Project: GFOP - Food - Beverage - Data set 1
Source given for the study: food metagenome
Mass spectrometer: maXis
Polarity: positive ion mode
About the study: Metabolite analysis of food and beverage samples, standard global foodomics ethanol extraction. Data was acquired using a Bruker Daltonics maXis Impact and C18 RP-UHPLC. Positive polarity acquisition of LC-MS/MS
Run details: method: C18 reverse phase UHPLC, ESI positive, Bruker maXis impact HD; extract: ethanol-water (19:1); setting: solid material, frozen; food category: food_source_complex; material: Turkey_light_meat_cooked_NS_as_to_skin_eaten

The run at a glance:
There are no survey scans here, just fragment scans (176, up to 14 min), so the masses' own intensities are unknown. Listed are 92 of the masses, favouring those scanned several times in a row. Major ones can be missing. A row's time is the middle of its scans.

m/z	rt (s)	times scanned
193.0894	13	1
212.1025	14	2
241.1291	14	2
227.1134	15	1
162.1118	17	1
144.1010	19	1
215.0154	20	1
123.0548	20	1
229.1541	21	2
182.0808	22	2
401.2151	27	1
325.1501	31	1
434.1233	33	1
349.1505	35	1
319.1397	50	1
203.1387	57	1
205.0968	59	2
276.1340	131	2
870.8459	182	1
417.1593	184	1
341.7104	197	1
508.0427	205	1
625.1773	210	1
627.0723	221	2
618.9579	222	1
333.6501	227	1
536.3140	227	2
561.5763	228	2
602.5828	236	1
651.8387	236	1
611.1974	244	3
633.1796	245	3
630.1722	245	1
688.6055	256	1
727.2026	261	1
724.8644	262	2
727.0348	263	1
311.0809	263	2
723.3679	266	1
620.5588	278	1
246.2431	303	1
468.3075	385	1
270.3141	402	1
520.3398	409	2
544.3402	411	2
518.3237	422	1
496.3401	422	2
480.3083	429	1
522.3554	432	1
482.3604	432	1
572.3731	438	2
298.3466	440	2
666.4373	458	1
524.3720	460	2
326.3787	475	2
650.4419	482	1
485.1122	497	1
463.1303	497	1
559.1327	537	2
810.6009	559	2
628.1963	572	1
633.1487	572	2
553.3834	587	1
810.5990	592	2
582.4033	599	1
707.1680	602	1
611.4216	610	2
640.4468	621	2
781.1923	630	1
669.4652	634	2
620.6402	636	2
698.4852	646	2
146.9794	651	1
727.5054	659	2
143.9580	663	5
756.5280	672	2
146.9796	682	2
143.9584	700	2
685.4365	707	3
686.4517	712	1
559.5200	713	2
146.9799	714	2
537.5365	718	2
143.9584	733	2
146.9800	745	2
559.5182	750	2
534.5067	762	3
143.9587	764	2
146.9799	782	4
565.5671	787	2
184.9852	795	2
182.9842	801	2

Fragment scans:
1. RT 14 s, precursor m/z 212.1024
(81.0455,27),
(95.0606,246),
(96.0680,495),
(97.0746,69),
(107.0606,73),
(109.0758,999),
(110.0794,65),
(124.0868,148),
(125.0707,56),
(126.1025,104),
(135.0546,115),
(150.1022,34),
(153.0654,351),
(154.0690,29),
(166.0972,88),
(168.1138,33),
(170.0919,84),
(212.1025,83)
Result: Likely N-Acetyl-3-methylhistidine, CC(=O)NC(Cc1cncn1C)C(=O)O (C9H13N3O3, [M+H]+). Likely class: Carboxylic acids and derivatives.
Peaks: 212.1025 C9H14N3O3+ precursor; 170.0919 C7H12N3O2+; 166.0972 C8H12N3O+; 153.0654 C7H9N2O2+; 135.0546 C7H7N2O+; 126.1025 C6H12N3+; 125.0707 C6H9N2O+; 124.0868 C6H10N3+; 109.0758 C6H9N2+; 107.0606 C6H7N2+; 97.0746 C5H9N2+; 95.0606 C5H7N2+
Structure candidates for C9H13N3O3 [M+H]+, most likely first: N-Acetyl-3-methylhistidine, CC(=O)NC(Cc1cncn1C)C(=O)O (0.78); N-Acetyl-1-methyl-histidine, CC(=O)NC(Cc1cn(C)cn1)C(=O)O (0.03); other (0.19)

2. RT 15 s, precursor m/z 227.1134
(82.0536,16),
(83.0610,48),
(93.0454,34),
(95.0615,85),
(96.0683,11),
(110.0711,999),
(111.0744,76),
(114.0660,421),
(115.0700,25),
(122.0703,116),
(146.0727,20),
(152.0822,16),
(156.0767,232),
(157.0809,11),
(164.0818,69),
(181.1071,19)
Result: Putatively Carnosine (C9H14N4O3, [M+H]+): NCCC(O)=NC(Cc1cnc[nH]1)C(=O)O.
Peaks: 181.1071 C8H13N4O+; 164.0818 C8H10N3O+; 156.0767 C6H10N3O2+; 152.0822 C7H10N3O+; 122.0703 C6H8N3+; 110.0711 C5H8N3+ histidine immonium; 93.0454 C5H5N2+; 83.0610 C4H7N2+

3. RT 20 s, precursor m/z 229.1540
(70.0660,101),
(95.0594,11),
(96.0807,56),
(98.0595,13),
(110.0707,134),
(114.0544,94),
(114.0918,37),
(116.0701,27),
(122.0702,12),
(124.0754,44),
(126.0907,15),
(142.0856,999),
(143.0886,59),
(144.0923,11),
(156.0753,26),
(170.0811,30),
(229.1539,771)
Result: [M]+ of C11H21N2O3; best candidate, uncertain: Tmap, CC(C(=O)N1CCCC1C(=O)[O-])[N+](C)(C)C.
Peaks: 229.1539 C11H21N2O3+ precursor; 142.0856 C7H12NO2+; 124.0754 C7H10NO+; 114.0544 C5H8NO2+; 96.0807 C6H10N+; 70.0660 C4H8N+
Structure candidates, most likely first: Tmap, CC(C(=O)N1CCCC1C(=O)[O-])[N+](C)(C)C as [M]+ (0.68); C[N+](C)(C)CCC(=O)N1CCCC1C(=O)O as [M]+ (in silico) (0.03); other (0.29)

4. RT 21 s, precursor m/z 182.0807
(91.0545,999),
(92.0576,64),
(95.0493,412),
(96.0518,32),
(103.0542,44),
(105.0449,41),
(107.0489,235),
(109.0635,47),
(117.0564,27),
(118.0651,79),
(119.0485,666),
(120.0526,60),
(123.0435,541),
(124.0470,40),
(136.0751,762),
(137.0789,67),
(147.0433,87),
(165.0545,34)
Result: Putatively Tyrosine (C9H11NO3, [M+H]+): c1cc(CC(N)C(=O)O)ccc1O.
Peaks: 165.0545 C9H9O3+; 147.0433 C9H7O2+; 136.0751 C8H10NO+ tyrosine immonium; 123.0435 C7H7O2+; 119.0485 C8H7O+; 118.0651 C8H8N+; 109.0635 C7H9O+; 107.0489 C7H7O+ hydroxybenzyl; 103.0542 C8H7+; 95.0493 C6H7O+; 91.0545 C7H7+ benzyl/tropylium

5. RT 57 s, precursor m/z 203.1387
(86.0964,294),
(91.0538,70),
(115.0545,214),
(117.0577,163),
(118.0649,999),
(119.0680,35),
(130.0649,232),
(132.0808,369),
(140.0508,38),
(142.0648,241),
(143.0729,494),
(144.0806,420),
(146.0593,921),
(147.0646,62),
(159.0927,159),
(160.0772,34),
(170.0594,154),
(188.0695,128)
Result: [M+H]+ of C9H18N2O3; a weak lead is Ala-Leu, CC(C)CC(NC(=O)C(C)N)C(=O)O or something close to it. Some main peaks are unassigned, so the spectrum may be mixed.

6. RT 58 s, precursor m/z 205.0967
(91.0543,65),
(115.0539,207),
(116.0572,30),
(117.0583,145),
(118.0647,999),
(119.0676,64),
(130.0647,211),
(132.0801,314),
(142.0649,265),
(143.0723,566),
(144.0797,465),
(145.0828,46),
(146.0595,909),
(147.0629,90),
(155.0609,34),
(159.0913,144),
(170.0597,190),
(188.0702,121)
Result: C11H12N2O2, seen as [M+H]+. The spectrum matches Tryptophan, NC(Cc1c[nH]c2ccccc12)C(=O)O (MSI level 2). (Indoles and derivatives).
Peaks: 188.0702 C11H10NO2+; 170.0597 C11H8NO+; 159.0913 C10H11N2+ tryptophan immonium; 146.0595 C9H8NO+; 144.0797 C10H10N+; 142.0649 C10H8N+; 132.0801 C9H10N+; 130.0647 C9H8N+ indolylmethyl (quinolinium); 118.0647 C8H8N+; 115.0539 C9H7+; 91.0543 C7H7+

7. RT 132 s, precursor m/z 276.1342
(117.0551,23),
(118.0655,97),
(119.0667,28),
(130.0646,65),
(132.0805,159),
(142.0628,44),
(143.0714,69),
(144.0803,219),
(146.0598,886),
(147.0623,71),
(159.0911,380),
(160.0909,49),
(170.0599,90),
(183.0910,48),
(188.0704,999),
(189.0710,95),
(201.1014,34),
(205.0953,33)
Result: [M+H]+ of C14H17N3O3; probably Alanyl-tryptophan, CC(N)C(=O)NC(Cc1c[nH]c2ccccc12)C(=O)O or a near isomer. Likely class: Carboxylic acids and derivatives.
Peaks: 188.0704 C11H10NO2+; 183.0910 C12H11N2+; 170.0599 C11H8NO+; 159.0911 C10H11N2+; 146.0598 C9H8NO+; 144.0803 C10H10N+; 132.0805 C9H10N+; 130.0646 C9H8N+; 118.0655 C8H8N+

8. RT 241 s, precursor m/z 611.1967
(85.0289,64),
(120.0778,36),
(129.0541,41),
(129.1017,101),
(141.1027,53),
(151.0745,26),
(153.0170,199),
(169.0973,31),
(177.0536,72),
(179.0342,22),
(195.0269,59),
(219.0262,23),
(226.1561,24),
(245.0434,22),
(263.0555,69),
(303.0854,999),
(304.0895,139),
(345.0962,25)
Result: Level 3: C28H34O15 | [M+H]+ | Neohesperidin or isomer | O(C1OC(C)C(O)C(O)C1O)C1C(Oc2cc(O)c3c(c2)OC(c2ccc(OC)c(O)c2)CC3=O)OC(CO)C(O)C1O Alternative with the same formula: 7-[(2-O-alpha-L-Rhamnopyranosyl-beta-D-glucopyranosyl)oxy]-4',5-dihydroxy-3'-methoxyflavanone (COc1cc(C2CC(=O)c3c(O)cc(OC4OC(CO)C(O)C(O)C4OC4OC(C)C(O)C(O)C4O)cc3O2)ccc1O). Belongs to Phenylpropanoids and polyketides / Flavonoids.
Peaks: 345.0962 C18H17O7+; 303.0854 C16H15O6+; 263.0555 C13H11O6+; 245.0434 C13H9O5+; 195.0269 C9H7O5+; 179.0342 C9H7O4+; 177.0536 C10H9O3+; 153.0170 C7H5O4+; 151.0745 C9H11O2+; 129.0541 C6H9O3+; 85.0289 C4H5O2+

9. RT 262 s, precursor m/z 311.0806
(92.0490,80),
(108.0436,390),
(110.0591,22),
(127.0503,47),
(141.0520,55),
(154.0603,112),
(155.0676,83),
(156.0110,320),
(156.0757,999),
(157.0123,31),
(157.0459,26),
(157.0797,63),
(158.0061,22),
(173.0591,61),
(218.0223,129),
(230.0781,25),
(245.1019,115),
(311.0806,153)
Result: Likely Sulfadimethoxine, COc1cc(NS(=O)(=O)c2ccc(N)cc2)nc(OC)n1 (C12H14N4O4S, [M+H]+).
Peaks: 311.0806 C12H15N4O4S+ precursor; 245.1019 C12H13N4O2+; 218.0223 C6H8N3O4S+; 156.0757 C6H10N3O2+; 156.0110 C6H6NO2S+; 154.0603 C6H8N3O2+; 127.0503 C5H7N2O2+; 108.0436 C6H6NO+; 92.0490 C6H6N+
Structure candidates for C12H14N4O4S [M+H]+, most likely first: Sulfadimethoxine, COc1cc(NS(=O)(=O)c2ccc(N)cc2)nc(OC)n1 (0.79); sulphamoprine, COc1cc(OC)nc(NS(=O)(=O)c2ccc(N)cc2)n1 (0.09); Sulfadoxine, COc1ncnc(NS(=O)(=O)c2ccc(N)cc2)c1OC (0.05); other (0.07)

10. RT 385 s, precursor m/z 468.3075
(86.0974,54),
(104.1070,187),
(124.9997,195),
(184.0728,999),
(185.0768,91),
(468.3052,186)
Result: LPC 14:0, C22H46NO7P, [M+H]+; lysophosphatidylcholine by its class-specific fragments. The spectrum gives chain length, not branching or attachment site.
Peaks: 468.3052 C22H47NO7P+ precursor; 184.0728 C5H15NO4P+; 124.9997 C2H6O4P+; 104.1070 C5H14NO+; 86.0974 C5H12N+

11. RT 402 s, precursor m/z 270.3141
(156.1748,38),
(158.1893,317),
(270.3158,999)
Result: [M]+ of C18H40N; best candidate, uncertain: Dimethyldioctylammonium, CCCCCCCC[N+](C)(C)CCCCCCCC.
Peaks: 270.3158 C18H40N+ precursor; 158.1893 C10H24N+; 156.1748 C10H22N+
Structure candidates for C18H40N [M]+, most likely first: Dimethyldioctylammonium, CCCCCCCC[N+](C)(C)CCCCCCCC (0.61); other (0.39)

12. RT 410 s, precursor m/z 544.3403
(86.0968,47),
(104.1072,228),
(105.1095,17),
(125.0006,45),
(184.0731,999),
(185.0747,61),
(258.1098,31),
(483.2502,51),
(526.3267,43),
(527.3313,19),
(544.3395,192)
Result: LPC 20:4, C28H50NO7P, [M+H]+; lysophosphatidylcholine by its class-specific fragments. The chain is known only by its carbons and double bonds.
Peaks: 544.3395 C28H51NO7P+ precursor; 526.3267 C28H49NO6P+; 184.0731 C5H15NO4P+; 125.0006 C2H6O4P+; 104.1072 C5H14NO+; 86.0968 C5H12N+

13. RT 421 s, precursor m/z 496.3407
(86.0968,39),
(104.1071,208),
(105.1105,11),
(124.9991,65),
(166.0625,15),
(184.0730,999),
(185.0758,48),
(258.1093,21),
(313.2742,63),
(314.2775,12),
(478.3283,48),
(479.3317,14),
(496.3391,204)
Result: lysophosphatidylcholine; LPC 16:0; C24H50NO7P; [M+H]+.
Peaks: 496.3391 C24H51NO7P+ precursor; 478.3283 C24H49NO6P+; 313.2742 C19H37O3+; 184.0730 C5H15NO4P+; 124.9991 C2H6O4P+; 104.1071 C5H14NO+

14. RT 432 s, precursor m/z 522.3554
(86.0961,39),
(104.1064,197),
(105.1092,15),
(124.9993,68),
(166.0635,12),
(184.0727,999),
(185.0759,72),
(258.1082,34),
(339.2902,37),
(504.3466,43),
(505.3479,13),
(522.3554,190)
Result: Fragments are those of a lysophosphatidylcholine. Mass fits LPC 18:1, C26H52NO7P, as [M+H]+.
Peaks: 522.3554 C26H53NO7P+ precursor; 504.3466 C26H51NO6P+; 184.0727 C5H15NO4P+; 124.9993 C2H6O4P+; 104.1064 C5H14NO+

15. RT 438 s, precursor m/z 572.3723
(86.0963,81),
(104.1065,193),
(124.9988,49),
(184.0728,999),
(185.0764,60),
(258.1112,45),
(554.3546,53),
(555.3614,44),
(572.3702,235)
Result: lysophosphatidylcholine; LPC 22:4; C30H54NO7P; [M+H]+.
Peaks: 572.3702 C30H55NO7P+ precursor; 554.3546 C30H53NO6P+; 184.0728 C5H15NO4P+; 124.9988 C2H6O4P+; 104.1065 C5H14NO+; 86.0963 C5H12N+

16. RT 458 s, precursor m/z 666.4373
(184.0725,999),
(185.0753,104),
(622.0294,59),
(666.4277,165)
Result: Tentatively the lipid PC 25:1;O2 (C33H64NO10P, [M+H]+).
Peaks: 666.4277 C33H65NO10P+ precursor; 184.0725 C5H15NO4P+

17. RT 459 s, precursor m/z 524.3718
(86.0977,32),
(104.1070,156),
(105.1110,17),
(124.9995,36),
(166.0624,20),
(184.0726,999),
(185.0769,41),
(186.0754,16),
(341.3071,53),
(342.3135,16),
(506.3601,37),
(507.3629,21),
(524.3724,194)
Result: Level 3: LPC 18:0 | C26H54NO7P | [M+H]+. Branching and the place of the chain on the backbone are not determined.
Peaks: 524.3724 C26H55NO7P+ precursor; 184.0726 C5H15NO4P+; 104.1070 C5H14NO+

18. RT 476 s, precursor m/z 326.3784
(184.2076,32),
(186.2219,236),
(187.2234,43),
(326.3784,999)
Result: Didecyl-dimethylammonium, CCCCCCCCCC[N+](C)(C)CCCCCCCCCC or a close isomer (C22H48N, [M]+). Likely class: Organonitrogen compounds.
Peaks: 326.3784 C22H48N+ precursor; 186.2219 C12H28N+

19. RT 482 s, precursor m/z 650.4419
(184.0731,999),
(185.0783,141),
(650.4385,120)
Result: Probably PS O-27:1, C33H64NO9P, as [M+H]+.
Peaks: 650.4385 C33H65NO9P+ precursor; 184.0731 C5H15NO4P+

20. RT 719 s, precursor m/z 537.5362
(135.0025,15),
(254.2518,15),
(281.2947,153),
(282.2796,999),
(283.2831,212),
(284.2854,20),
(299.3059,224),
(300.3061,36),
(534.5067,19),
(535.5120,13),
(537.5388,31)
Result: [M+H]+ of C34H68N2O2; a weak lead is N-[2-(hexadecanoylamino)ethyl]hexadecanamide, CCCCCCCCCCCCCCCC(=O)NCCNC(=O)CCCCCCCCCCCCCCC or something close to it. Likely class: Fatty Acyls.
Peaks: 537.5388 C34H69N2O2+ precursor; 299.3059 C18H39N2O+; 282.2796 C18H36NO+; 281.2947 C18H37N2+

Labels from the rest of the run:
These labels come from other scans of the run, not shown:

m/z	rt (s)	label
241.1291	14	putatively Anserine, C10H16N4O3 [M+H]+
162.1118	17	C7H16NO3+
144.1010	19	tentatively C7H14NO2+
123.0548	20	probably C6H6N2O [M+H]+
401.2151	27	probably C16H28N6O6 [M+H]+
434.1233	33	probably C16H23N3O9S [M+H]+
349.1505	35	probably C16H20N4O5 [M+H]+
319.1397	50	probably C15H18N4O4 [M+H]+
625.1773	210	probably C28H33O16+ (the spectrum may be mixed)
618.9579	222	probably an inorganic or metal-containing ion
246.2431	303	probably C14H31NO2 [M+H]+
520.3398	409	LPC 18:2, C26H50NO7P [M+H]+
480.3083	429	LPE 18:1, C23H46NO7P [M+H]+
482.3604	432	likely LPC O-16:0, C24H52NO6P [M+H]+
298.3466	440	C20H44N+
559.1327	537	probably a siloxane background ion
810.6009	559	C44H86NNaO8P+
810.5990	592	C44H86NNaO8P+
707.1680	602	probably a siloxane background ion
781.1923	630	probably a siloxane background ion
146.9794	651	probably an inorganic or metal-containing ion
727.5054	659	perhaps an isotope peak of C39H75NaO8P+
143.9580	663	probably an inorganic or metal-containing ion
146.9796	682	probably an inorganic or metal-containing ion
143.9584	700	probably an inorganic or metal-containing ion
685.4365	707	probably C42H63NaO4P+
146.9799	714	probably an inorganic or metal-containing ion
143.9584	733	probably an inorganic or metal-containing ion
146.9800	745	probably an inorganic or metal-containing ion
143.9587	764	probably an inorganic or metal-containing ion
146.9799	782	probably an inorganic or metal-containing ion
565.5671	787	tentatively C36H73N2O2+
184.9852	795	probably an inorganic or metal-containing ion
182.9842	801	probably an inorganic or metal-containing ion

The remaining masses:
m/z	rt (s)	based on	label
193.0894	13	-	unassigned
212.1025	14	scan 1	likely N-Acetyl-3-methylhistidine, C9H13N3O3 [M+H]+
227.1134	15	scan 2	putatively Carnosine, C9H14N4O3 [M+H]+
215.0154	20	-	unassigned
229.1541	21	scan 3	tentatively Tmap, C11H21N2O3 [M]+
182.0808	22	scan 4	putatively Tyrosine, C9H11NO3 [M+H]+
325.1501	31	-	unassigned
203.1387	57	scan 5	tentatively Ala-Leu or an isomer, C9H18N2O3 [M+H]+ (the spectrum may be mixed)
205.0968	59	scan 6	putatively Tryptophan, C11H12N2O2 [M+H]+
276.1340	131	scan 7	likely Alanyl-tryptophan or an isomer, C14H17N3O3 [M+H]+
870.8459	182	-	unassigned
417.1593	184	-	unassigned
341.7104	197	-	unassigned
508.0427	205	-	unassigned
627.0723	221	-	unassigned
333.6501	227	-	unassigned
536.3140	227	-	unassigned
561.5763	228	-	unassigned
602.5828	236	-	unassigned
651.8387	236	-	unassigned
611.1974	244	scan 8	tentatively Neohesperidin or an isomer, C28H34O15 [M+H]+
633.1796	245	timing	probably [M+Na]+ of the molecule that gives 611.1974 (tentatively Neohesperidin or an isomer)
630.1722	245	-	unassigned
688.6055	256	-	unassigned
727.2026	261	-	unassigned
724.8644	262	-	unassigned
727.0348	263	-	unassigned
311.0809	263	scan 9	likely Sulfadimethoxine, C12H14N4O4S [M+H]+, often an added standard
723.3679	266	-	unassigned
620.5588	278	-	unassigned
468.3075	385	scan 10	LPC 14:0, C22H46NO7P [M+H]+
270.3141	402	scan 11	tentatively Dimethyldioctylammonium, C18H40N [M]+, usually a lab contaminant
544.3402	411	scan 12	LPC 20:4, C28H50NO7P [M+H]+
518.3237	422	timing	probably [M+Na]+ of the molecule that gives 496.3401 (LPC 16:0)
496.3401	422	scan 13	LPC 16:0, C24H50NO7P [M+H]+
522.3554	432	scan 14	LPC 18:1, C26H52NO7P [M+H]+
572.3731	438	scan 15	LPC 22:4, C30H54NO7P [M+H]+
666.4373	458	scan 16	tentatively PC 25:1;O2, C33H64NO10P [M+H]+
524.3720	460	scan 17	LPC 18:0, C26H54NO7P [M+H]+
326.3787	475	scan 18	Didecyl-dimethylammonium or an isomer, C22H48N [M]+, usually a lab contaminant
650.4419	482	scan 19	likely PS O-27:1, C33H64NO9P [M+H]+
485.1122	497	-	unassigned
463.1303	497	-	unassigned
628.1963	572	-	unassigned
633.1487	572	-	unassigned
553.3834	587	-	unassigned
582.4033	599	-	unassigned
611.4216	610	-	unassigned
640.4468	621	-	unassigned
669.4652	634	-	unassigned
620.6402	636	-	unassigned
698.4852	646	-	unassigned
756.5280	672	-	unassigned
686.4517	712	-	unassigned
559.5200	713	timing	probably [M+Na]+ of the molecule that gives 537.5365 (tentatively N-[2-(hexadecanoylamino)ethyl]hexadecanamide or an isomer), usually a lab contaminant
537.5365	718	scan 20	tentatively N-[2-(hexadecanoylamino)ethyl]hexadecanamide or an isomer, C34H68N2O2 [M+H]+, usually a lab contaminant
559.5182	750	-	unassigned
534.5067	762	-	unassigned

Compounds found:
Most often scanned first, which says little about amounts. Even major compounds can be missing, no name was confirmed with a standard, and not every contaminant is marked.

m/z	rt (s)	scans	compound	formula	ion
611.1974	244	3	tentatively Neohesperidin or an isomer	C28H34O15	[M+H]+
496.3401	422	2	LPC 16:0	C24H50NO7P	[M+H]+
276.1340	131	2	likely Alanyl-tryptophan or an isomer	C14H17N3O3	[M+H]+
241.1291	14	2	putatively Anserine	C10H16N4O3	[M+H]+
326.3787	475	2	Didecyl-dimethylammonium or an isomer, usually a lab contaminant	C22H48N	[M]+
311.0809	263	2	likely Sulfadimethoxine, often an added standard	C12H14N4O4S	[M+H]+
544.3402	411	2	LPC 20:4	C28H50NO7P	[M+H]+
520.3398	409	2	LPC 18:2	C26H50NO7P	[M+H]+
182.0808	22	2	putatively Tyrosine	C9H11NO3	[M+H]+
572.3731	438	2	LPC 22:4	C30H54NO7P	[M+H]+
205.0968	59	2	putatively Tryptophan	C11H12N2O2	[M+H]+
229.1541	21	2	tentatively Tmap	C11H21N2O3	[M]+
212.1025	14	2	likely N-Acetyl-3-methylhistidine	C9H13N3O3	[M+H]+
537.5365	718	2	tentatively N-[2-(hexadecanoylamino)ethyl]hexadecanamide or an isomer, usually a lab contaminant	C34H68N2O2	[M+H]+
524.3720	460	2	LPC 18:0	C26H54NO7P	[M+H]+
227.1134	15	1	putatively Carnosine	C9H14N4O3	[M+H]+
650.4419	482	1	likely PS O-27:1	C33H64NO9P	[M+H]+
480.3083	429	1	LPE 18:1	C23H46NO7P	[M+H]+
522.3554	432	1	LPC 18:1	C26H52NO7P	[M+H]+
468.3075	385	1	LPC 14:0	C22H46NO7P	[M+H]+
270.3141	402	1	tentatively Dimethyldioctylammonium, usually a lab contaminant	C18H40N	[M]+
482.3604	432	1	likely LPC O-16:0	C24H52NO6P	[M+H]+
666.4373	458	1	tentatively PC 25:1;O2	C33H64NO10P	[M+H]+
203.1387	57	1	tentatively Ala-Leu or an isomer (the spectrum may be mixed)	C9H18N2O3	[M+H]+